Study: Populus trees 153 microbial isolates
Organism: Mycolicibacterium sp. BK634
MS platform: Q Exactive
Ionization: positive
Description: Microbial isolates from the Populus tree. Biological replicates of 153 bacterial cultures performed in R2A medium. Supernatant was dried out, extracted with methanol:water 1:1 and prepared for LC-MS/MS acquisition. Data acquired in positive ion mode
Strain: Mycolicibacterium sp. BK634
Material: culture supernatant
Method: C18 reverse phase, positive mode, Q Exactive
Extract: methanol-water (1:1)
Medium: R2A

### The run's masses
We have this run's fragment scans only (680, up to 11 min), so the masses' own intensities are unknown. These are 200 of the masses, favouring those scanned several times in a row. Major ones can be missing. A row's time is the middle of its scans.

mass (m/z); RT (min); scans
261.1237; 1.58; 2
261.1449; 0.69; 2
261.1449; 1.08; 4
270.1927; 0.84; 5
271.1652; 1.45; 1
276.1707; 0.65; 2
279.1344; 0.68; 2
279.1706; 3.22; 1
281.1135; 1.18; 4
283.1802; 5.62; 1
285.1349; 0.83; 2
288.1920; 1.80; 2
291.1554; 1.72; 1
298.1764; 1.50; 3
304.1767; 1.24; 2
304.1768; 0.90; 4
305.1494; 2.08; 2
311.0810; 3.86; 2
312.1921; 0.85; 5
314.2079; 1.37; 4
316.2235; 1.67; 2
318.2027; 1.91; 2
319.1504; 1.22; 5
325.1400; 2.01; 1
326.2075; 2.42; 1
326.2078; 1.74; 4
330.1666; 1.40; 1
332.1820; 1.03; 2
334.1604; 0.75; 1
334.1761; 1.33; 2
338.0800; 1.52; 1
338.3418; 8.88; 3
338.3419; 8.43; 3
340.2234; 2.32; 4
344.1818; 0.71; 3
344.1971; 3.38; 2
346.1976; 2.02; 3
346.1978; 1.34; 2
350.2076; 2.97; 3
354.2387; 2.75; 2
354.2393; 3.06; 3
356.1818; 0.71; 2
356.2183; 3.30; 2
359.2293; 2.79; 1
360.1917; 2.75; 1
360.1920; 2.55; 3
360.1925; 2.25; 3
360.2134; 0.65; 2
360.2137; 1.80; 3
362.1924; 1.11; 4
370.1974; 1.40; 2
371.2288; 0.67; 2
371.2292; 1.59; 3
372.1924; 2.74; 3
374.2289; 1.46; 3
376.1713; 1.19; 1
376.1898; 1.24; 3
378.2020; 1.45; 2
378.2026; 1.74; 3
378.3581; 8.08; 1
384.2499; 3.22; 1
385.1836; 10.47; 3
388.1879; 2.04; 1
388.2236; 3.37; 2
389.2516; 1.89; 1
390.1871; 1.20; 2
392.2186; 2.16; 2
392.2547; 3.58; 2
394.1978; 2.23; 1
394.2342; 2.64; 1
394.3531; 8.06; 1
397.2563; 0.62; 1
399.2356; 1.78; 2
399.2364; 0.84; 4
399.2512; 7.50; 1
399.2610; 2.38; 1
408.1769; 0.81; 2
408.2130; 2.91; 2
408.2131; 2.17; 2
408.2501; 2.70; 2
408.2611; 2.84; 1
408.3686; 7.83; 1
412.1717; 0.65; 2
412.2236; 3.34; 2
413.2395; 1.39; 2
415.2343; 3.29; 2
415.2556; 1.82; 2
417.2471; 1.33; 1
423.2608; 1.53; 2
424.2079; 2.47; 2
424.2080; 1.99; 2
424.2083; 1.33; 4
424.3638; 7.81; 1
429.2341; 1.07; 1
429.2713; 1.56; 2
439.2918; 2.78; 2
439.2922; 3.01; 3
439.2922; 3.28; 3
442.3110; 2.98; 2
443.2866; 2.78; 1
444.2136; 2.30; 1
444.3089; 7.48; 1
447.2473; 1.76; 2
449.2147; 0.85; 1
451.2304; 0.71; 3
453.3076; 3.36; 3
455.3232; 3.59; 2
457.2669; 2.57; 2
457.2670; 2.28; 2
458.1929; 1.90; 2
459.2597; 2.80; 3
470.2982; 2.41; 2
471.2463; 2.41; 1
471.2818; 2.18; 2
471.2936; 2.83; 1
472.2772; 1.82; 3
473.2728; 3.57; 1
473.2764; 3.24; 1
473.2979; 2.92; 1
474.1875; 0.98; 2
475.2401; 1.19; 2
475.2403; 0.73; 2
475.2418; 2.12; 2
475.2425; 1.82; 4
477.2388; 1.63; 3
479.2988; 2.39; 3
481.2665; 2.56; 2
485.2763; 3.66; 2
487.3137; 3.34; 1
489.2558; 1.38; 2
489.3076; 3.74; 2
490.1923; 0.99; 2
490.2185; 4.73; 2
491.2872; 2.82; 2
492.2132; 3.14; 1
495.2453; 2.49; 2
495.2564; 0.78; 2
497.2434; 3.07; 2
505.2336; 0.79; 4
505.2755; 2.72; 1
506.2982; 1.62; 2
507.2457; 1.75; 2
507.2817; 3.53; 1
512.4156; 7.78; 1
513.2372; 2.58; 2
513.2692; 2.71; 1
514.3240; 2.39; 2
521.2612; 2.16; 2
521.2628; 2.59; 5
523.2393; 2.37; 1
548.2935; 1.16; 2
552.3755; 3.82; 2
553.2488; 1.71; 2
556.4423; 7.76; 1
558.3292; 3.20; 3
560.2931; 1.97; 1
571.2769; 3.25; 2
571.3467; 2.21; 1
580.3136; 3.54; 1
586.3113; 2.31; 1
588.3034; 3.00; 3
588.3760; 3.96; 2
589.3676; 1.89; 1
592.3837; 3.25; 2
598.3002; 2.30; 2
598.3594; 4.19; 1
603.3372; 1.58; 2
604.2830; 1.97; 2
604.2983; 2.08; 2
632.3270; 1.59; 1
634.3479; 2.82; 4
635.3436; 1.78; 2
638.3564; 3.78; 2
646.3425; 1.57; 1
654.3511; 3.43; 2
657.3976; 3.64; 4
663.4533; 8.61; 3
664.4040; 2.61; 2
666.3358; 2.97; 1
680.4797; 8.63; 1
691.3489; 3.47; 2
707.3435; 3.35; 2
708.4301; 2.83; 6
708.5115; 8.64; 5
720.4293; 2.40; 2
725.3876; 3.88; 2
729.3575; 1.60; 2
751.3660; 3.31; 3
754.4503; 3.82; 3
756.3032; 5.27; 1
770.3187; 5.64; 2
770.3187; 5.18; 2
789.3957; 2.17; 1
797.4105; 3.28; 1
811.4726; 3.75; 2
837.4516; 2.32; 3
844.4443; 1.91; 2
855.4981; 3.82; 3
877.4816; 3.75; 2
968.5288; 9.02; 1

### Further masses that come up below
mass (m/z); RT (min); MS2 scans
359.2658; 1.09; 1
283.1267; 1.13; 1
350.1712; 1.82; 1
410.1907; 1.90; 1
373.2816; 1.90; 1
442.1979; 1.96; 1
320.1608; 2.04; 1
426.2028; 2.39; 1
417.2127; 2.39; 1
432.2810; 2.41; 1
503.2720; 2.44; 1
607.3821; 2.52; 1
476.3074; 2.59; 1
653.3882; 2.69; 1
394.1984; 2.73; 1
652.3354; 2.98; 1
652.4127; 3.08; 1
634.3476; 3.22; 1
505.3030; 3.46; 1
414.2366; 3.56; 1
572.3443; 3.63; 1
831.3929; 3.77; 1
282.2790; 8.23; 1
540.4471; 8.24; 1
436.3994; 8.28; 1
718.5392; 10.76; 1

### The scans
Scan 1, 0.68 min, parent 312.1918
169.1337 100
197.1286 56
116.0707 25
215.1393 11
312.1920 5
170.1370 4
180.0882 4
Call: Tentatively Pro-Val-Pro, CC(C)C(NC(=O)C1CCCN1)C(=O)N1CCCC1C(=O)O or a related isomer (C15H25N3O4, [M+H]+). Estimated probability 0.52. Likely class: Carboxylic acids and derivatives.
Peak assignments: m/z 116.0707 C5H10NO2+ (loss of C10H16N2O2) | m/z 169.1337 C9H17N2O+ (loss of C6H9NO3) | m/z 197.1286 C10H17N2O2+ (loss of C5H9NO2) | m/z 215.1393 C10H19N2O3+ (loss of C5H7NO) | m/z 312.1920 C15H26N3O4+ (precursor)
Ranked candidates for C15H25N3O4 [M+H]+: Pro-Val-Pro, CC(C)C(NC(=O)C1CCCN1)C(=O)N1CCCC1C(=O)O (42%) | Val-pro-pro, CC(C)C(N)C(=O)N1CCCC1C(=O)N1CCCC1C(=O)O (11%) | not listed (47%)

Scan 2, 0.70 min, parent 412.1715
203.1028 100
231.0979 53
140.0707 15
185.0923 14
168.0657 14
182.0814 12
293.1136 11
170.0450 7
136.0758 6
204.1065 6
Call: Tentatively Thr-Glu-Tyr, CC(O)C(N)C(=O)NC(CCC(=O)O)C(=O)NC(Cc1ccc(O)cc1)C(=O)O or a related isomer (C18H25N3O8, [M+H]+). Estimated probability 0.52.
Peak assignments: m/z 136.0758 C8H10NO+ | m/z 140.0707 C7H10NO2+ | m/z 168.0657 C8H10NO3+ | m/z 170.0450 C7H8NO4+ | m/z 182.0814 C9H12NO3+ | m/z 185.0923 C8H13N2O3+ | m/z 203.1028 C8H15N2O4+ | m/z 231.0979 C9H15N2O5+ (loss of C9H11NO3) | m/z 293.1136 C14H17N2O5+ (loss of C4H9NO3)
Ranked candidates for C18H25N3O8 [M+H]+: Thr-Glu-Tyr, CC(O)C(N)C(=O)NC(CCC(=O)O)C(=O)NC(Cc1ccc(O)cc1)C(=O)O (25%) | not listed (75%)

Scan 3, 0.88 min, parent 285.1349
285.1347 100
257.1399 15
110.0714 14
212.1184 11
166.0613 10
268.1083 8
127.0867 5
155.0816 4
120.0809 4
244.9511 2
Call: Tentatively CYCLO(-HIS-PHE), O=C1NC(Cc2cnc[nH]2)C(=O)NC1Cc1ccccc1 or a related isomer (C15H16N4O2, [M+H]+). Estimated probability 0.63.
Peak assignments: m/z 110.0714 C5H8N3+ (loss of C10H9NO2) | m/z 127.0867 C6H11N2O+ (loss of C9H6N2O) | m/z 155.0816 C7H11N2O2+ (loss of C8H6N2) | m/z 166.0613 C7H8N3O2+ (loss of C8H9N) | m/z 212.1184 C13H14N3+ (loss of C2H3NO2) | m/z 257.1399 C14H17N4O+ (loss of CO) | m/z 268.1083 C15H14N3O2+ (loss of NH3) | m/z 285.1347 C15H17N4O2+ (precursor)

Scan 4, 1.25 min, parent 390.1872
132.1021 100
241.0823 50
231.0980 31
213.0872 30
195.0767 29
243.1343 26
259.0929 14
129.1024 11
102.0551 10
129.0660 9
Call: Tentatively Glu-Ile-Glu, CCC(C)C(NC(=O)C(N)CCC(=O)O)C(=O)NC(CCC(=O)O)C(=O)O or a related isomer (C16H27N3O8, [M+H]+). Estimated probability 0.51.
Peak assignments: m/z 102.0551 C4H8NO2+ | m/z 129.0660 C5H9N2O2+ | m/z 132.1021 C6H14NO2+ | m/z 195.0767 C9H11N2O3+ (loss of C7H17NO5) | m/z 213.0872 C9H13N2O4+ (loss of C7H15NO4) | m/z 231.0980 C9H15N2O5+ (loss of C7H13NO3) | m/z 241.0823 C10H13N2O5+ (loss of C6H15NO3) | m/z 243.1343 C11H19N2O4+ (loss of C5H9NO4) | m/z 259.0929 C10H15N2O6+ (loss of C6H13NO2)

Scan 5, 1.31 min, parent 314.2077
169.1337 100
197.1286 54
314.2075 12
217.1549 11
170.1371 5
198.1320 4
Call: Likely Pro-Val-Val, CC(C)C(NC(=O)C(NC(=O)C1CCCN1)C(C)C)C(=O)O or a close isomer (C15H27N3O4, [M+H]+). Estimated probability 0.79.
Peak assignments: m/z 169.1337 C9H17N2O+ (loss of C6H11NO3) | m/z 197.1286 C10H17N2O2+ (loss of C5H11NO2) | m/z 217.1549 C10H21N2O3+ (loss of C5H7NO) | m/z 314.2075 C15H28N3O4+ (precursor)

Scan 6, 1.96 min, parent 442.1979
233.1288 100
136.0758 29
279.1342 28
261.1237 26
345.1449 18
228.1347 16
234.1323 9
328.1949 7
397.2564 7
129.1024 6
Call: Tentatively Pro-Tyr-Tyr, O=C(O)C(Cc1ccc(O)cc1)NC(=O)C(Cc1ccc(O)cc1)NC(=O)C1CCCN1 or a related isomer (C23H27N3O6, [M+H]+). Estimated probability 0.52. Likely class: Polypeptides.
Peak assignments: m/z 136.0758 C8H10NO+ | m/z 228.1347 C10H18N3O3+ | m/z 233.1288 C13H17N2O2+ | m/z 261.1237 C14H17N2O3+ (loss of C9H11NO3) | m/z 279.1342 C14H19N2O4+ (loss of C9H9NO2) | m/z 345.1449 C18H21N2O5+ (loss of C5H7NO)
Ranked candidates for C23H27N3O6 [M+H]+: Pro-Tyr-Tyr, O=C(O)C(Cc1ccc(O)cc1)NC(=O)C(Cc1ccc(O)cc1)NC(=O)C1CCCN1 (38%) | not listed (62%)

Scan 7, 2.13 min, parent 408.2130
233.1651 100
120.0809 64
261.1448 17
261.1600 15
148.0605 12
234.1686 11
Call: Tentatively Phe-Leu-Glu, CC(C)CC(NC(=O)C(N)Cc1ccccc1)C(=O)NC(CCC(=O)O)C(=O)O or a related isomer (C20H29N3O6, [M+H]+). Estimated probability 0.53.
Peak assignments: m/z 148.0605 C5H10NO4+ | m/z 233.1651 C14H21N2O+ (loss of C6H9NO5) | m/z 261.1448 C11H21N2O5+ (loss of C9H9NO) | m/z 261.1600 C15H21N2O2+ (loss of C5H9NO4)
Ranked candidates for C20H29N3O6 [M+H]+: Phe-Leu-Glu, CC(C)CC(NC(=O)C(N)Cc1ccccc1)C(=O)NC(CCC(=O)O)C(=O)O (16%) | Phe-Ile-Glu, CCC(C)C(NC(=O)C(N)Cc1ccccc1)C(=O)NC(CCC(=O)O)C(=O)O (11%) | Ile-Phe-Glu, CCC(C)C(N)C(=O)NC(Cc1ccccc1)C(=O)NC(CCC(=O)O)C(=O)O (3%) | not listed (70%)

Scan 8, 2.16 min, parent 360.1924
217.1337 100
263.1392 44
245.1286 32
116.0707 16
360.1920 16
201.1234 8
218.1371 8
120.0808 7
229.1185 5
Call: Likely Pro-Phe-Pro, O=C(NC(Cc1ccccc1)C(=O)N1CCCC1C(=O)O)C1CCCN1 or a close isomer (C19H25N3O4, [M+H]+). Estimated probability 0.73. Likely class: Polypeptides.
Peak assignments: m/z 116.0707 C5H10NO2+ | m/z 201.1234 C9H17N2O3+ (loss of C10H9NO) | m/z 217.1337 C13H17N2O+ (loss of C6H9NO3) | m/z 229.1185 C10H17N2O4+ (loss of C9H9N) | m/z 245.1286 C14H17N2O2+ (loss of C5H9NO2) | m/z 263.1392 C14H19N2O3+ (loss of C5H7NO) | m/z 360.1920 C19H26N3O4+ (precursor)

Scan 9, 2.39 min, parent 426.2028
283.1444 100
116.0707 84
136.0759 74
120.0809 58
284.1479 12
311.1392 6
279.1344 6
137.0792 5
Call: Likely Phe-Tyr-Pro, NC(Cc1ccccc1)C(=O)NC(Cc1ccc(O)cc1)C(=O)N1CCCC1C(=O)O or a close isomer (C23H27N3O5, [M+H]+). Estimated probability 0.74.
Peak assignments: m/z 116.0707 C5H10NO2+ | m/z 136.0759 C8H10NO+ | m/z 279.1344 C14H19N2O4+ (loss of C9H9NO) | m/z 283.1444 C17H19N2O2+ (loss of C6H9NO3) | m/z 311.1392 C18H19N2O3+ (loss of C5H9NO2)

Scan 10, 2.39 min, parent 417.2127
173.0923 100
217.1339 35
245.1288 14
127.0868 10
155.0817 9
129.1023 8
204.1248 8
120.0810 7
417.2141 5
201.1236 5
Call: Tentatively O=C(O)CNC(=O)C1CCCN1C(=O)C(Cc1ccccc1)NC(=O)C1CCCN1 or a related isomer (C21H28N4O5, [M+H]+). Estimated probability 0.50.
Peak assignments: m/z 127.0868 C6H11N2O+ | m/z 155.0817 C7H11N2O2+ | m/z 173.0923 C7H13N2O3+ | m/z 201.1236 C9H17N2O3+ | m/z 217.1339 C13H17N2O+ | m/z 245.1288 C14H17N2O2+ (loss of C7H12N2O3) | m/z 417.2141 C21H29N4O5+ (precursor)

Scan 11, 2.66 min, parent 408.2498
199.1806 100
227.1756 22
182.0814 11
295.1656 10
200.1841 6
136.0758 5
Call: Tentatively Ile-Leu-Tyr, CCC(C)C(N)C(=O)NC(CC(C)C)C(=O)NC(Cc1ccc(O)cc1)C(=O)O or a related isomer (C21H33N3O5, [M+H]+). Estimated probability 0.52.
Peak assignments: m/z 136.0758 C8H10NO+ | m/z 182.0814 C9H12NO3+ | m/z 199.1806 C11H23N2O+ | m/z 227.1756 C12H23N2O2+ (loss of C9H11NO3) | m/z 295.1656 C15H23N2O4+ (loss of C6H11NO)

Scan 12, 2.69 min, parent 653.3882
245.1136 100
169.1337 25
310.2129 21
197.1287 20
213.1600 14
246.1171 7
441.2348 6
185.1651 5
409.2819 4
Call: Tentatively CC(C)CC(NC(=O)C(N)C(C)C)C(=O)N1CCCC1C(=O)NC(C(=O)N1CCCC1C(=O)NC(CCC(=O)O)C(=O)O)C(C)C or a related isomer (C31H52N6O9, [M+H]+). Estimated probability 0.57.
Peak assignments: m/z 169.1337 C9H17N2O+ | m/z 185.1651 C10H21N2O+ | m/z 197.1287 C10H17N2O2+ | m/z 213.1600 C11H21N2O2+ | m/z 245.1136 C10H17N2O5+ | m/z 310.2129 C16H28N3O3+ | m/z 409.2819 C21H37N4O4+ | m/z 441.2348 C20H33N4O7+

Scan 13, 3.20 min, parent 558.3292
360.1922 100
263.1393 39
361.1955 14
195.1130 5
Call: Likely CC(C)C(N)C(=O)NC(C(=O)N1CCCC1C(=O)N1CCCC1C(=O)NC(Cc1ccccc1)C(=O)O)C(C)C or a close isomer (C29H43N5O6, [M+H]+). Estimated probability 0.78.
Peak assignments: m/z 195.1130 C10H15N2O2+ | m/z 263.1393 C14H19N2O3+ | m/z 360.1922 C19H26N3O4+ (loss of C10H18N2O2)

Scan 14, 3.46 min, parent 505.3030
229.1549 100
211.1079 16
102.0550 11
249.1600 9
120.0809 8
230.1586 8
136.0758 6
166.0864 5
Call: Tentatively CCC(C)C(NC(=O)C1CCCN1C(=O)C(NC(=O)C(N)Cc1ccc(O)cc1)C(C)CC)C(=O)O or a related isomer (C26H40N4O6, [M+H]+). Estimated probability 0.52.
Peak assignments: m/z 102.0550 C4H8NO2+ | m/z 136.0758 C8H10NO+ | m/z 166.0864 C9H12NO2+ | m/z 211.1079 C10H15N2O3+ | m/z 229.1549 C11H21N2O3+ | m/z 249.1600 C14H21N2O2+

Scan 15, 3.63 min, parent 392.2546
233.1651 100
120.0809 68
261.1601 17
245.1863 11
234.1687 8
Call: Tentatively Phe-Leu-Leu, CC(C)CC(NC(=O)C(CC(C)C)NC(=O)C(N)Cc1ccccc1)C(=O)O or a related isomer (C21H33N3O4, [M+H]+). Estimated probability 0.53.
Peak assignments: m/z 233.1651 C14H21N2O+ (loss of C7H13NO3) | m/z 245.1863 C12H25N2O3+ (loss of C9H9NO) | m/z 261.1601 C15H21N2O2+ (loss of C6H13NO2)
Ranked candidates for C21H33N3O4 [M+H]+: Phe-Leu-Leu, CC(C)CC(NC(=O)C(CC(C)C)NC(=O)C(N)Cc1ccccc1)C(=O)O (34%) | Phe-Leu-Ile, CCC(C)C(NC(=O)C(CC(C)C)NC(=O)C(N)Cc1ccccc1)C(=O)O (14%) | Phe-Ile-Leu, CCC(C)C(NC(=O)C(N)Cc1ccccc1)C(=O)NC(CC(C)C)C(=O)O (8%) | Phe-Ile-Ile, CCC(C)C(NC(=O)C(NC(=O)C(N)Cc1ccccc1)C(C)CC)C(=O)O (5%) | not listed (39%)

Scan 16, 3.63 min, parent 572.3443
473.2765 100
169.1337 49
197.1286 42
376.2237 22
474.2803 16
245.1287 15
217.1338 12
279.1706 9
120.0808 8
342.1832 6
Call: Tentatively CC(C)CC(NC(=O)C(Cc1ccccc1)NC(=O)C1CCCN1C(=O)C1CCCN1C(=O)C(N)C(C)C)C(=O)O or a related isomer (C30H45N5O6, [M+H]+). Estimated probability 0.55.
Peak assignments: m/z 169.1337 C9H17N2O+ | m/z 197.1286 C10H17N2O2+ | m/z 217.1338 C13H17N2O+ | m/z 245.1287 C14H17N2O2+ | m/z 279.1706 C15H23N2O3+ | m/z 376.2237 C20H30N3O4+ (loss of C10H16N2O2) | m/z 473.2765 C25H37N4O5+ (loss of C5H9NO)

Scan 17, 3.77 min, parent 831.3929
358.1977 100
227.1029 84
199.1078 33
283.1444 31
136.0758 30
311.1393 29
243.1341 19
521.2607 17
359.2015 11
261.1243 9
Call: Tentatively CC(C)CC(NC(=O)C(CCC(=O)O)NC(=O)C1CCCN1C(=O)C(Cc1ccc(O)cc1)NC(=O)C(Cc1ccccc1)NC(=O)C(N)Cc1ccc(O)cc1)C(=O)O or a related isomer (C43H54N6O11, [M+H]+). Estimated probability 0.52.
Peak assignments: m/z 136.0758 C8H10NO+ | m/z 199.1078 C9H15N2O3+ | m/z 227.1029 C10H15N2O4+ | m/z 243.1341 C11H19N2O4+ | m/z 261.1243 C14H17N2O3+ | m/z 283.1444 C17H19N2O2+ | m/z 311.1393 C18H19N2O3+ | m/z 358.1977 C16H28N3O6+ | m/z 521.2607 C25H37N4O8+
Ranked candidates for C43H54N6O11 [M+H]+: CC(C)CC(NC(=O)C(CCC(=O)O)NC(=O)C1CCCN1C(=O)C(Cc1ccc(O)cc1)NC(=O)C(Cc1ccccc1)NC(=O)C(N)Cc1ccc(O)cc1)C(=O)O (38%) | not listed (62%)

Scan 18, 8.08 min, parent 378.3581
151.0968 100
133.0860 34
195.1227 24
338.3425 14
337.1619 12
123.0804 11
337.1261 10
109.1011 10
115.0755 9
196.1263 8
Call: Tentatively 2-[2-(2-pentadecoxyethoxy)ethoxy]ethanol, CCCCCCCCCCCCCCCOCCOCCOCCO or a related isomer (C21H44O4, [M+NH4]+). Estimated probability 0.54.
Peak assignments: m/z 109.1011 C8H13+ | m/z 115.0755 C6H11O2+ | m/z 123.0804 C8H11O+ | m/z 151.0968 C6H15O4+

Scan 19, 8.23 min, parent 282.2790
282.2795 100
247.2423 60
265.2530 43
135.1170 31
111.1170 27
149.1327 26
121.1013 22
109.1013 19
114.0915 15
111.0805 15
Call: A weak lead: FA 18:1 amide, C18H35NO, [M+H]+. Estimated probability 0.52.
Peak assignments: m/z 109.1013 C8H13+ (loss of C10H23NO) | m/z 111.0805 C7H11O+ (loss of C11H25N) | m/z 111.1170 C8H15+ (loss of C10H21NO) | m/z 114.0915 C6H12NO+ (loss of C12H24) | m/z 121.1013 C9H13+ | m/z 135.1170 C10H15+ | m/z 149.1327 C11H17+ | m/z 247.2423 C18H31+ (loss of H2O + NH3) | m/z 265.2530 C18H33O+ (loss of NH3) | m/z 282.2795 C18H36NO+ (precursor)

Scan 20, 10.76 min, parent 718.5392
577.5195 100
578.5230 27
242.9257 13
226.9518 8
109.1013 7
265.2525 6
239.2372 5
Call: phosphatidylethanolamine; PE 34:1; C39H76NO8P; [M+H]+.
Peak assignments: m/z 109.1013 C8H13+ | m/z 239.2372 C16H31O+ | m/z 265.2525 C18H33O+ | m/z 577.5195 C37H69O4+ (loss of C2H8NO4P)

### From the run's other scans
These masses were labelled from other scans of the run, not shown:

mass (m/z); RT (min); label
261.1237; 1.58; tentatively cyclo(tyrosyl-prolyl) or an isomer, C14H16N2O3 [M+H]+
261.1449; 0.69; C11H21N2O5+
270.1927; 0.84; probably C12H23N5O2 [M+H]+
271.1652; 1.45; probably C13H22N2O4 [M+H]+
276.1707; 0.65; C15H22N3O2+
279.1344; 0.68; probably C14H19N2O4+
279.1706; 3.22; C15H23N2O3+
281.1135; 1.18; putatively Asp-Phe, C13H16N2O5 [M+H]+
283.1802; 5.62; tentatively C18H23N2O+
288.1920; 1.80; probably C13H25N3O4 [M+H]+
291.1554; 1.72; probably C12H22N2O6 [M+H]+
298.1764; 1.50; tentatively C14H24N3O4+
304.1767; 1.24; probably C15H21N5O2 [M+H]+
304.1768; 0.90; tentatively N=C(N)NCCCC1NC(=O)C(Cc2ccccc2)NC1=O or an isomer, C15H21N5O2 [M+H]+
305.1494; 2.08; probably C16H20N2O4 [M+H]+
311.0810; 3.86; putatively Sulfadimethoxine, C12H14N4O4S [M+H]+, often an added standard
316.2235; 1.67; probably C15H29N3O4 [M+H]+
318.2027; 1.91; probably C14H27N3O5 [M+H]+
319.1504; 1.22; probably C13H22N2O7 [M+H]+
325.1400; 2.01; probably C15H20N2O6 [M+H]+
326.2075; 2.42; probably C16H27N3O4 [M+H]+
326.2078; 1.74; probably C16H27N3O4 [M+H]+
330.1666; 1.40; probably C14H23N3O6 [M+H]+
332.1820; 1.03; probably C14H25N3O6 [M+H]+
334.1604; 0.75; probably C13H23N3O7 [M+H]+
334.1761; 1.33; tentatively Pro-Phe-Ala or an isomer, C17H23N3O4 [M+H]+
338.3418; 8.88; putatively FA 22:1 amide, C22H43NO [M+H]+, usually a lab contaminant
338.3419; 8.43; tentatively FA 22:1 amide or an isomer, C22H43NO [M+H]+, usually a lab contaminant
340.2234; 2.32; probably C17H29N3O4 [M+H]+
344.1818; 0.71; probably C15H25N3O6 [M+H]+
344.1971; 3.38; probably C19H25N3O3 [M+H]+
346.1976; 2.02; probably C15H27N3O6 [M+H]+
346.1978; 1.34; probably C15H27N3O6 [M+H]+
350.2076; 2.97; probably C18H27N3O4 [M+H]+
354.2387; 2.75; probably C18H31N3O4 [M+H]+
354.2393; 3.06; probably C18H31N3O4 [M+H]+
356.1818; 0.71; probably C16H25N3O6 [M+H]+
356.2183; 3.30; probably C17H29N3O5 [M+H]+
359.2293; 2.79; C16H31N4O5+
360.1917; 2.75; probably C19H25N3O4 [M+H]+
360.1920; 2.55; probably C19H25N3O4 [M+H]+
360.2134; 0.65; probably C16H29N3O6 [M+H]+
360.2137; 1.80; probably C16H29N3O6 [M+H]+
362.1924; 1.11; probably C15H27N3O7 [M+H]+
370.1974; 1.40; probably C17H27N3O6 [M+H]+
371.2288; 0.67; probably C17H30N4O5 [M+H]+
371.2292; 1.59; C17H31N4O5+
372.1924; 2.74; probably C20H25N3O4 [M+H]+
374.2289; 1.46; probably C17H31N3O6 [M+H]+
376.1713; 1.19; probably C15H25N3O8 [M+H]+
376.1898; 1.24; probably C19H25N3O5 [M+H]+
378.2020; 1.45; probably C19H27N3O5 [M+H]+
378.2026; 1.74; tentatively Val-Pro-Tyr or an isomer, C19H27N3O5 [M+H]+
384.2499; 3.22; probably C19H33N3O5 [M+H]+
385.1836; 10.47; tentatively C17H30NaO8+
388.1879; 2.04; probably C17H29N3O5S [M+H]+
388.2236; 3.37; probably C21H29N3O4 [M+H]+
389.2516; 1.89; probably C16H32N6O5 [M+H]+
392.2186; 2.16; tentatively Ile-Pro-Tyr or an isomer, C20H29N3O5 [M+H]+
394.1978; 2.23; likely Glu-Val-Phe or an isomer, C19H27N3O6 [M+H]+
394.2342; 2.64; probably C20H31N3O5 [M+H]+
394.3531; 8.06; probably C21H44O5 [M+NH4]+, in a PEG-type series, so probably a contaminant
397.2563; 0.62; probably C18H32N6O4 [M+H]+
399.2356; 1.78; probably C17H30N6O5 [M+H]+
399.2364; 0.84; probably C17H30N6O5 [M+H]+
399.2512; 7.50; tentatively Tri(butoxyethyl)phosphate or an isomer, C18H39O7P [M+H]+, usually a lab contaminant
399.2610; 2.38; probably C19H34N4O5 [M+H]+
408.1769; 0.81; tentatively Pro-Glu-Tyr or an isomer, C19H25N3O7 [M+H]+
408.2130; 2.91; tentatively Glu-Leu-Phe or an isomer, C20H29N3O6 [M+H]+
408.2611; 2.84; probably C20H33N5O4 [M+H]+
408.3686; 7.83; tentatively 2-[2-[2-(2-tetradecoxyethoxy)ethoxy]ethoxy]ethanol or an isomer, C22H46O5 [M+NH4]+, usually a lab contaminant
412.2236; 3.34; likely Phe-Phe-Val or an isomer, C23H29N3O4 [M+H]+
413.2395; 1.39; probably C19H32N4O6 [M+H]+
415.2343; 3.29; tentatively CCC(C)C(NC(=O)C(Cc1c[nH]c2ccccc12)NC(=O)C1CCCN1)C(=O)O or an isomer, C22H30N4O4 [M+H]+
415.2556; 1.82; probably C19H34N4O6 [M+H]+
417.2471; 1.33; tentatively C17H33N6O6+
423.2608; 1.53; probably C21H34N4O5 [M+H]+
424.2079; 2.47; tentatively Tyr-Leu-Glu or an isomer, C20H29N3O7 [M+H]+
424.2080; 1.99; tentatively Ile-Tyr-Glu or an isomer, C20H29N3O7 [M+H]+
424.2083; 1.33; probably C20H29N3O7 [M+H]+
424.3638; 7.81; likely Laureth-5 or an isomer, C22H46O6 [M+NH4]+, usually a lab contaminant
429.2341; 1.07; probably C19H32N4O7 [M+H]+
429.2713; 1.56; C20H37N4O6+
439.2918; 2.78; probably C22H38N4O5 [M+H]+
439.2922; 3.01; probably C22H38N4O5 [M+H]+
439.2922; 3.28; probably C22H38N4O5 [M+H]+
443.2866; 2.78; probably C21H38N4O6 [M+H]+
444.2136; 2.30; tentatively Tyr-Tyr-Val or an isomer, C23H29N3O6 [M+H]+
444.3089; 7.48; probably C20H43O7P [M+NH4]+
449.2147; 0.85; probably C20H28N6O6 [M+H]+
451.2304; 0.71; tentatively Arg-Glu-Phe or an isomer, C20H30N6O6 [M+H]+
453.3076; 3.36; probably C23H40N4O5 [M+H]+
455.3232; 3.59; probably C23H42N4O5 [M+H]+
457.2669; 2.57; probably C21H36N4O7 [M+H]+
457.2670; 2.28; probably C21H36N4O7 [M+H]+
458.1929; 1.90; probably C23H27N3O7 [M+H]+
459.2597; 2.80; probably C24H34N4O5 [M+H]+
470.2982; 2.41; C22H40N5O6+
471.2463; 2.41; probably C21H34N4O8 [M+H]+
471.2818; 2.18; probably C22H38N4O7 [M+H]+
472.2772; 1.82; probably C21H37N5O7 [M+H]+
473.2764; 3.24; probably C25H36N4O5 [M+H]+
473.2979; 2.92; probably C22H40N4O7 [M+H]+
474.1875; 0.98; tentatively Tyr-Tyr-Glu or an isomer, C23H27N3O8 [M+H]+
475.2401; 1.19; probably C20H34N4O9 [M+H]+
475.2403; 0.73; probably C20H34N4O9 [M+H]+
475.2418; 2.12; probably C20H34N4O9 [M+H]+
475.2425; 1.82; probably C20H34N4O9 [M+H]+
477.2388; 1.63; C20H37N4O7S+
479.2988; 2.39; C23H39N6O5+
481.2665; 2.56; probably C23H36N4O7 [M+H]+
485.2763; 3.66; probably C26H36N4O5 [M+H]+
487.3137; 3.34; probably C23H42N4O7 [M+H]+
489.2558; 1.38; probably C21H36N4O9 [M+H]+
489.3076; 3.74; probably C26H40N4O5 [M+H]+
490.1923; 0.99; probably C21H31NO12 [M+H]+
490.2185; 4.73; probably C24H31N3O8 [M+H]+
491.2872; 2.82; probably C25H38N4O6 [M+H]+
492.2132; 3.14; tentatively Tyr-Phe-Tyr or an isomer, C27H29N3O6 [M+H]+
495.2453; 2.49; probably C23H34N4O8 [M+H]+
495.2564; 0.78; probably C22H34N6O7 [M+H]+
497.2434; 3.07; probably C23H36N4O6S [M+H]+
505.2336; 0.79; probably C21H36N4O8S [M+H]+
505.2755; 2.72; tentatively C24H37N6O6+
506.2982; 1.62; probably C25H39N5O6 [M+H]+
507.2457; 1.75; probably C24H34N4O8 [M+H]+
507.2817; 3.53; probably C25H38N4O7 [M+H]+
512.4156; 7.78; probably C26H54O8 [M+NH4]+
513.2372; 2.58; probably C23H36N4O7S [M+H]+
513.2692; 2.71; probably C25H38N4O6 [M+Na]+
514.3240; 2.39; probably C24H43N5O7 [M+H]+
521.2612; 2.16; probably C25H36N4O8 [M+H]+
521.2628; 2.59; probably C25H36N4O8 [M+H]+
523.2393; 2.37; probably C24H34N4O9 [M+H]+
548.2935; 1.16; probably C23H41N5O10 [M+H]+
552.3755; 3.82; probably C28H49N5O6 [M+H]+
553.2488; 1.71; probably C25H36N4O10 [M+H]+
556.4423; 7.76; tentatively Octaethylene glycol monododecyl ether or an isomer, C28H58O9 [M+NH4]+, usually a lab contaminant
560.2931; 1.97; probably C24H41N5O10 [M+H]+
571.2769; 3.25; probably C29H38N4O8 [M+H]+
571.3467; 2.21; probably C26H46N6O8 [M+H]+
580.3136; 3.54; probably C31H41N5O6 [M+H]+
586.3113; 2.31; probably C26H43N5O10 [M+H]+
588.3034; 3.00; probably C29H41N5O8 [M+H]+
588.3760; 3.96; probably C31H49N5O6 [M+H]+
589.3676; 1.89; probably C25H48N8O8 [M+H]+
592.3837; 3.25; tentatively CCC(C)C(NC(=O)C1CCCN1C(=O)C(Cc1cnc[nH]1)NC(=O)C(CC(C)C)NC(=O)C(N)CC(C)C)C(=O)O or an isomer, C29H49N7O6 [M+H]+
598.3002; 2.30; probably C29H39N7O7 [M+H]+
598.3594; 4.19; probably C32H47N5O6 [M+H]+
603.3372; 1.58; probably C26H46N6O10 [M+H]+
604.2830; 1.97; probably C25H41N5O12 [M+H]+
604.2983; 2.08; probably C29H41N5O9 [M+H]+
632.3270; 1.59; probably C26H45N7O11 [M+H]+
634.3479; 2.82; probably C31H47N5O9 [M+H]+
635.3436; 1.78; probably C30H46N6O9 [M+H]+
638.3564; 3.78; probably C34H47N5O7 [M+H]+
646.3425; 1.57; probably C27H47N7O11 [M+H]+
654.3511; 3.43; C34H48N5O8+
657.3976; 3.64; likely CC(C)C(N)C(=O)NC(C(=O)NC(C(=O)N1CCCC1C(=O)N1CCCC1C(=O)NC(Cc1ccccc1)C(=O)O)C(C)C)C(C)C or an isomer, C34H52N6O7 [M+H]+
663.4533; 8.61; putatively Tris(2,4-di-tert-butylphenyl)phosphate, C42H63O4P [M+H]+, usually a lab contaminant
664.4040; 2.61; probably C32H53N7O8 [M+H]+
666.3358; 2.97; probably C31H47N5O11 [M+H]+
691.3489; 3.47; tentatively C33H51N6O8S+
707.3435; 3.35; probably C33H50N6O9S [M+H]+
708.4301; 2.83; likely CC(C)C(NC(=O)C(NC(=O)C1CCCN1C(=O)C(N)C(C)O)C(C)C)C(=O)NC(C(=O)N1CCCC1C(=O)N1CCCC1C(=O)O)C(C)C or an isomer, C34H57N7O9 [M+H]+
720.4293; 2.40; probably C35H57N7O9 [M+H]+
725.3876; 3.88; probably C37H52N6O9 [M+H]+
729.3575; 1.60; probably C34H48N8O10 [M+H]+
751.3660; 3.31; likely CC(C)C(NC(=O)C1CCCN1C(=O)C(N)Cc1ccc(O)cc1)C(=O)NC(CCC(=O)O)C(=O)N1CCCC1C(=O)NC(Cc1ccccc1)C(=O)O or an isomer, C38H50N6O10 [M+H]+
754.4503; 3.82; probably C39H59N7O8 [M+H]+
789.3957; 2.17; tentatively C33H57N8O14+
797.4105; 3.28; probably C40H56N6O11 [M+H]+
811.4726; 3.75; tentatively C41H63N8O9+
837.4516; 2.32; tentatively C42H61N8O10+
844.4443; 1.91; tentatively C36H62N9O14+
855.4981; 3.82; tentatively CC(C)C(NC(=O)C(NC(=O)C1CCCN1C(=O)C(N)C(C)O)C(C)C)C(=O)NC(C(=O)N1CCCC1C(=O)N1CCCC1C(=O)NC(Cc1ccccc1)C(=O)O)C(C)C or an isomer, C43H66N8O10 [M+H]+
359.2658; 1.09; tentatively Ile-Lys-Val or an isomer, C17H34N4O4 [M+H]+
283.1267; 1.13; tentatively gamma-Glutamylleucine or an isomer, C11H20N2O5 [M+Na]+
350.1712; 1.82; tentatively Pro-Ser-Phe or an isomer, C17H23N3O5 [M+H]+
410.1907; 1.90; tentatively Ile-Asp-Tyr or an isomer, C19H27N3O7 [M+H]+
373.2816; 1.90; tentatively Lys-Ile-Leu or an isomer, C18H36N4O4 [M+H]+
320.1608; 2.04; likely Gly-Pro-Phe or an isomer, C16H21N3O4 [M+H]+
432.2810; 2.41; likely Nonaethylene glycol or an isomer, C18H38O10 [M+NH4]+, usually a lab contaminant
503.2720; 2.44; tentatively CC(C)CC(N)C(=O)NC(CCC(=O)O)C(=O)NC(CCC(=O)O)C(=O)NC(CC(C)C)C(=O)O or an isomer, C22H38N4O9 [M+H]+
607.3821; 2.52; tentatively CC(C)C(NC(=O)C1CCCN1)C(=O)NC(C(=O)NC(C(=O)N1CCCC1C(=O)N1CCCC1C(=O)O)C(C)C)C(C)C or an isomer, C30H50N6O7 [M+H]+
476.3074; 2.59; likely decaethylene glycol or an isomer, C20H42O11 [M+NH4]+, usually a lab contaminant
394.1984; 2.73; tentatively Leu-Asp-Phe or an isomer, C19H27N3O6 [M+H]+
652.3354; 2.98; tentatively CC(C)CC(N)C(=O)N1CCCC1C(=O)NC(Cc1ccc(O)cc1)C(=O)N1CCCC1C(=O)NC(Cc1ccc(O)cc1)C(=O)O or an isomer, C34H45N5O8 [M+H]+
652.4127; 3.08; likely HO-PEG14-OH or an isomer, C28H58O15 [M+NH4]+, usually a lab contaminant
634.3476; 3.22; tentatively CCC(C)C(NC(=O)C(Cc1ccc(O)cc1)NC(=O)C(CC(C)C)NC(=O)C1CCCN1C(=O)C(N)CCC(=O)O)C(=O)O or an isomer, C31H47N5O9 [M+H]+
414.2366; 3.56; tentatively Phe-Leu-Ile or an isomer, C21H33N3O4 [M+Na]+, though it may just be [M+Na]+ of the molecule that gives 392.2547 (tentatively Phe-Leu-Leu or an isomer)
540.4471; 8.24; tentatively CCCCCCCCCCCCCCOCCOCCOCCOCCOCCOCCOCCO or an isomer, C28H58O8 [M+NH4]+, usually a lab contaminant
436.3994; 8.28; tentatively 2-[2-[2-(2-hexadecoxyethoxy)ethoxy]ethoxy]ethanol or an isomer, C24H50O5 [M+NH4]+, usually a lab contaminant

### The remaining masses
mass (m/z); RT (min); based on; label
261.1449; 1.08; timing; probably [M+H]+ of the molecule that gives 283.1267 (tentatively gamma-Glutamylleucine or an isomer)
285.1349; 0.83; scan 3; tentatively CYCLO(-HIS-PHE) or an isomer, C15H16N4O2 [M+H]+
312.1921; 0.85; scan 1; tentatively Pro-Val-Pro or an isomer, C15H25N3O4 [M+H]+
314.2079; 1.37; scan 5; likely Pro-Val-Val or an isomer, C15H27N3O4 [M+H]+
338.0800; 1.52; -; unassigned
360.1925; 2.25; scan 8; likely Pro-Phe-Pro or an isomer, C19H25N3O4 [M+H]+
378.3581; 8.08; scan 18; tentatively 2-[2-(2-pentadecoxyethoxy)ethoxy]ethanol or an isomer, C21H44O4 [M+NH4]+, usually a lab contaminant
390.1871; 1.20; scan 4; tentatively Glu-Ile-Glu or an isomer, C16H27N3O8 [M+H]+
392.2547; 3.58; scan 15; tentatively Phe-Leu-Leu or an isomer, C21H33N3O4 [M+H]+
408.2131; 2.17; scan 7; tentatively Phe-Leu-Glu or an isomer, C20H29N3O6 [M+H]+
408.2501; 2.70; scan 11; tentatively Ile-Leu-Tyr or an isomer, C21H33N3O5 [M+H]+
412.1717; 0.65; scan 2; tentatively Thr-Glu-Tyr or an isomer, C18H25N3O8 [M+H]+
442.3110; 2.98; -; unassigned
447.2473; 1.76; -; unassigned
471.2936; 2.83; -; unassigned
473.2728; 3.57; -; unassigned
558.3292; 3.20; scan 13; likely CC(C)C(N)C(=O)NC(C(=O)N1CCCC1C(=O)N1CCCC1C(=O)NC(Cc1ccccc1)C(=O)O)C(C)C or an isomer, C29H43N5O6 [M+H]+
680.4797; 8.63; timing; probably [M+NH4]+ of the molecule that gives 663.4533 (putatively Tris(2,4-di-tert-butylphenyl)phosphate), usually a lab contaminant
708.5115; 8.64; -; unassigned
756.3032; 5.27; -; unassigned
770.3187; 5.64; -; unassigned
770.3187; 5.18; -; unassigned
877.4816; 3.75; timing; probably [M+Na]+ of the molecule that gives 855.4981 (C43H66N8O10)
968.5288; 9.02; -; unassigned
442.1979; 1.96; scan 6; tentatively Pro-Tyr-Tyr or an isomer, C23H27N3O6 [M+H]+
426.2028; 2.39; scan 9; likely Phe-Tyr-Pro or an isomer, C23H27N3O5 [M+H]+
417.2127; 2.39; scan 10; tentatively O=C(O)CNC(=O)C1CCCN1C(=O)C(Cc1ccccc1)NC(=O)C1CCCN1 or an isomer, C21H28N4O5 [M+H]+
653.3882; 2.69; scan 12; tentatively CC(C)CC(NC(=O)C(N)C(C)C)C(=O)N1CCCC1C(=O)NC(C(=O)N1CCCC1C(=O)NC(CCC(=O)O)C(=O)O)C(C)C or an isomer, C31H52N6O9 [M+H]+
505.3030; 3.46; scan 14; tentatively CCC(C)C(NC(=O)C1CCCN1C(=O)C(NC(=O)C(N)Cc1ccc(O)cc1)C(C)CC)C(=O)O or an isomer, C26H40N4O6 [M+H]+
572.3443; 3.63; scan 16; tentatively CC(C)CC(NC(=O)C(Cc1ccccc1)NC(=O)C1CCCN1C(=O)C1CCCN1C(=O)C(N)C(C)C)C(=O)O or an isomer, C30H45N5O6 [M+H]+
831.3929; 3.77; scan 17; tentatively CC(C)CC(NC(=O)C(CCC(=O)O)NC(=O)C1CCCN1C(=O)C(Cc1ccc(O)cc1)NC(=O)C(Cc1ccccc1)NC(=O)C(N)Cc1ccc(O)cc1)C(=O)O or an isomer, C43H54N6O11 [M+H]+
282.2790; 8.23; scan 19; tentatively FA 18:1 amide, C18H35NO [M+H]+, usually a lab contaminant
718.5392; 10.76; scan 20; PE 34:1, C39H76NO8P [M+H]+

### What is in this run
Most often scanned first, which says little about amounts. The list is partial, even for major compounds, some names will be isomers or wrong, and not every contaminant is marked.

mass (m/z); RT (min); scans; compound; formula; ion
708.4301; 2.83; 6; likely CC(C)C(NC(=O)C(NC(=O)C1CCCN1C(=O)C(N)C(C)O)C(C)C)C(=O)NC(C(=O)N1CCCC1C(=O)N1CCCC1C(=O)O)C(C)C or an isomer; C34H57N7O9; [M+H]+
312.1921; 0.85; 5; tentatively Pro-Val-Pro or an isomer; C15H25N3O4; [M+H]+
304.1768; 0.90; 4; tentatively N=C(N)NCCCC1NC(=O)C(Cc2ccccc2)NC1=O or an isomer; C15H21N5O2; [M+H]+
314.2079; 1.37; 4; likely Pro-Val-Val or an isomer; C15H27N3O4; [M+H]+
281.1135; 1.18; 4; putatively Asp-Phe; C13H16N2O5; [M+H]+
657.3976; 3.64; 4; likely CC(C)C(N)C(=O)NC(C(=O)NC(C(=O)N1CCCC1C(=O)N1CCCC1C(=O)NC(Cc1ccccc1)C(=O)O)C(C)C)C(C)C or an isomer; C34H52N6O7; [M+H]+
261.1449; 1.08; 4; tentatively gamma-Glutamylleucine or an isomer; C11H20N2O5; probably [M+H]+
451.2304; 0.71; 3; tentatively Arg-Glu-Phe or an isomer; C20H30N6O6; [M+H]+
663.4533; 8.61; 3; putatively Tris(2,4-di-tert-butylphenyl)phosphate, usually a lab contaminant; C42H63O4P; [M+H]+
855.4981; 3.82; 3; tentatively CC(C)C(NC(=O)C(NC(=O)C1CCCN1C(=O)C(N)C(C)O)C(C)C)C(=O)NC(C(=O)N1CCCC1C(=O)N1CCCC1C(=O)NC(Cc1ccccc1)C(=O)O)C(C)C or an isomer; C43H66N8O10; [M+H]+
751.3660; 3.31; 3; likely CC(C)C(NC(=O)C1CCCN1C(=O)C(N)Cc1ccc(O)cc1)C(=O)NC(CCC(=O)O)C(=O)N1CCCC1C(=O)NC(Cc1ccccc1)C(=O)O or an isomer; C38H50N6O10; [M+H]+
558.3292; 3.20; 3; likely CC(C)C(N)C(=O)NC(C(=O)N1CCCC1C(=O)N1CCCC1C(=O)NC(Cc1ccccc1)C(=O)O)C(C)C or an isomer; C29H43N5O6; [M+H]+
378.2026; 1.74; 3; tentatively Val-Pro-Tyr or an isomer; C19H27N3O5; [M+H]+
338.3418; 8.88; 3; putatively FA 22:1 amide, usually a lab contaminant; C22H43NO; [M+H]+
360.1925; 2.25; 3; likely Pro-Phe-Pro or an isomer; C19H25N3O4; [M+H]+
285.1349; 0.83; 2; tentatively CYCLO(-HIS-PHE) or an isomer; C15H16N4O2; [M+H]+
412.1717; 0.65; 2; tentatively Thr-Glu-Tyr or an isomer; C18H25N3O8; [M+H]+
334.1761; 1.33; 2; tentatively Pro-Phe-Ala or an isomer; C17H23N3O4; [M+H]+
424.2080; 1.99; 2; tentatively Ile-Tyr-Glu or an isomer; C20H29N3O7; [M+H]+
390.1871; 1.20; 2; tentatively Glu-Ile-Glu or an isomer; C16H27N3O8; [M+H]+
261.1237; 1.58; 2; tentatively cyclo(tyrosyl-prolyl) or an isomer; C14H16N2O3; [M+H]+
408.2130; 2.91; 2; tentatively Glu-Leu-Phe or an isomer; C20H29N3O6; [M+H]+
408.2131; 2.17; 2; tentatively Phe-Leu-Glu or an isomer; C20H29N3O6; [M+H]+
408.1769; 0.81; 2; tentatively Pro-Glu-Tyr or an isomer; C19H25N3O7; [M+H]+
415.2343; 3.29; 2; tentatively CCC(C)C(NC(=O)C(Cc1c[nH]c2ccccc12)NC(=O)C1CCCN1)C(=O)O or an isomer; C22H30N4O4; [M+H]+
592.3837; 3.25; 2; tentatively CCC(C)C(NC(=O)C1CCCN1C(=O)C(Cc1cnc[nH]1)NC(=O)C(CC(C)C)NC(=O)C(N)CC(C)C)C(=O)O or an isomer; C29H49N7O6; [M+H]+
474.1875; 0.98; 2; tentatively Tyr-Tyr-Glu or an isomer; C23H27N3O8; [M+H]+
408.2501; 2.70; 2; tentatively Ile-Leu-Tyr or an isomer; C21H33N3O5; [M+H]+
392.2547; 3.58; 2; tentatively Phe-Leu-Leu or an isomer; C21H33N3O4; [M+H]+
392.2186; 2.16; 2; tentatively Ile-Pro-Tyr or an isomer; C20H29N3O5; [M+H]+
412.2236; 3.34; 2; likely Phe-Phe-Val or an isomer; C23H29N3O4; [M+H]+
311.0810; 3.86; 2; putatively Sulfadimethoxine, often an added standard; C12H14N4O4S; [M+H]+
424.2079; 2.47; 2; tentatively Tyr-Leu-Glu or an isomer; C20H29N3O7; [M+H]+
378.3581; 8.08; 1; tentatively 2-[2-(2-pentadecoxyethoxy)ethoxy]ethanol or an isomer, usually a lab contaminant; C21H44O4; [M+NH4]+
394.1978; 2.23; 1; likely Glu-Val-Phe or an isomer; C19H27N3O6; [M+H]+
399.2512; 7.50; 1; tentatively Tri(butoxyethyl)phosphate or an isomer, usually a lab contaminant; C18H39O7P; [M+H]+
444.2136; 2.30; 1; tentatively Tyr-Tyr-Val or an isomer; C23H29N3O6; [M+H]+
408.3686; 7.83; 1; tentatively 2-[2-[2-(2-tetradecoxyethoxy)ethoxy]ethoxy]ethanol or an isomer, usually a lab contaminant; C22H46O5; [M+NH4]+
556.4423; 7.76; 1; tentatively Octaethylene glycol monododecyl ether or an isomer, usually a lab contaminant; C28H58O9; [M+NH4]+
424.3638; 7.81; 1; likely Laureth-5 or an isomer, usually a lab contaminant; C22H46O6; [M+NH4]+
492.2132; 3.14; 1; tentatively Tyr-Phe-Tyr or an isomer; C27H29N3O6; [M+H]+
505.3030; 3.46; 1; tentatively CCC(C)C(NC(=O)C1CCCN1C(=O)C(NC(=O)C(N)Cc1ccc(O)cc1)C(C)CC)C(=O)O or an isomer; C26H40N4O6; [M+H]+
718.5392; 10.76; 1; PE 34:1; C39H76NO8P; [M+H]+
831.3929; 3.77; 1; tentatively CC(C)CC(NC(=O)C(CCC(=O)O)NC(=O)C1CCCN1C(=O)C(Cc1ccc(O)cc1)NC(=O)C(Cc1ccccc1)NC(=O)C(N)Cc1ccc(O)cc1)C(=O)O or an isomer; C43H54N6O11; [M+H]+
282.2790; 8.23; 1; tentatively FA 18:1 amide, usually a lab contaminant; C18H35NO; [M+H]+
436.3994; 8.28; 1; tentatively 2-[2-[2-(2-hexadecoxyethoxy)ethoxy]ethoxy]ethanol or an isomer, usually a lab contaminant; C24H50O5; [M+NH4]+
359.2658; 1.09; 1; tentatively Ile-Lys-Val or an isomer; C17H34N4O4; [M+H]+
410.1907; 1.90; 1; tentatively Ile-Asp-Tyr or an isomer; C19H27N3O7; [M+H]+
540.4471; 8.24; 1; tentatively CCCCCCCCCCCCCCOCCOCCOCCOCCOCCOCCOCCO or an isomer, usually a lab contaminant; C28H58O8; [M+NH4]+
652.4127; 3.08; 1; likely HO-PEG14-OH or an isomer, usually a lab contaminant; C28H58O15; [M+NH4]+
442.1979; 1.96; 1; tentatively Pro-Tyr-Tyr or an isomer; C23H27N3O6; [M+H]+
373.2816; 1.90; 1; tentatively Lys-Ile-Leu or an isomer; C18H36N4O4; [M+H]+
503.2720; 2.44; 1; tentatively CC(C)CC(N)C(=O)NC(CCC(=O)O)C(=O)NC(CCC(=O)O)C(=O)NC(CC(C)C)C(=O)O or an isomer; C22H38N4O9; [M+H]+
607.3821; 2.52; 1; tentatively CC(C)C(NC(=O)C1CCCN1)C(=O)NC(C(=O)NC(C(=O)N1CCCC1C(=O)N1CCCC1C(=O)O)C(C)C)C(C)C or an isomer; C30H50N6O7; [M+H]+
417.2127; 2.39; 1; tentatively O=C(O)CNC(=O)C1CCCN1C(=O)C(Cc1ccccc1)NC(=O)C1CCCN1 or an isomer; C21H28N4O5; [M+H]+
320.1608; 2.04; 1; likely Gly-Pro-Phe or an isomer; C16H21N3O4; [M+H]+
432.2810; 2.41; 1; likely Nonaethylene glycol or an isomer, usually a lab contaminant; C18H38O10; [M+NH4]+
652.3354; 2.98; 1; tentatively CC(C)CC(N)C(=O)N1CCCC1C(=O)NC(Cc1ccc(O)cc1)C(=O)N1CCCC1C(=O)NC(Cc1ccc(O)cc1)C(=O)O or an isomer; C34H45N5O8; [M+H]+
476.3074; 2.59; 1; likely decaethylene glycol or an isomer, usually a lab contaminant; C20H42O11; [M+NH4]+
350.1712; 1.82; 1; tentatively Pro-Ser-Phe or an isomer; C17H23N3O5; [M+H]+
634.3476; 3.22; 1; tentatively CCC(C)C(NC(=O)C(Cc1ccc(O)cc1)NC(=O)C(CC(C)C)NC(=O)C1CCCN1C(=O)C(N)CCC(=O)O)C(=O)O or an isomer; C31H47N5O9; [M+H]+
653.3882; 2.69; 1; tentatively CC(C)CC(NC(=O)C(N)C(C)C)C(=O)N1CCCC1C(=O)NC(C(=O)N1CCCC1C(=O)NC(CCC(=O)O)C(=O)O)C(C)C or an isomer; C31H52N6O9; [M+H]+
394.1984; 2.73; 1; tentatively Leu-Asp-Phe or an isomer; C19H27N3O6; [M+H]+
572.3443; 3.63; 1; tentatively CC(C)CC(NC(=O)C(Cc1ccccc1)NC(=O)C1CCCN1C(=O)C1CCCN1C(=O)C(N)C(C)C)C(=O)O or an isomer; C30H45N5O6; [M+H]+
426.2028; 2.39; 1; likely Phe-Tyr-Pro or an isomer; C23H27N3O5; [M+H]+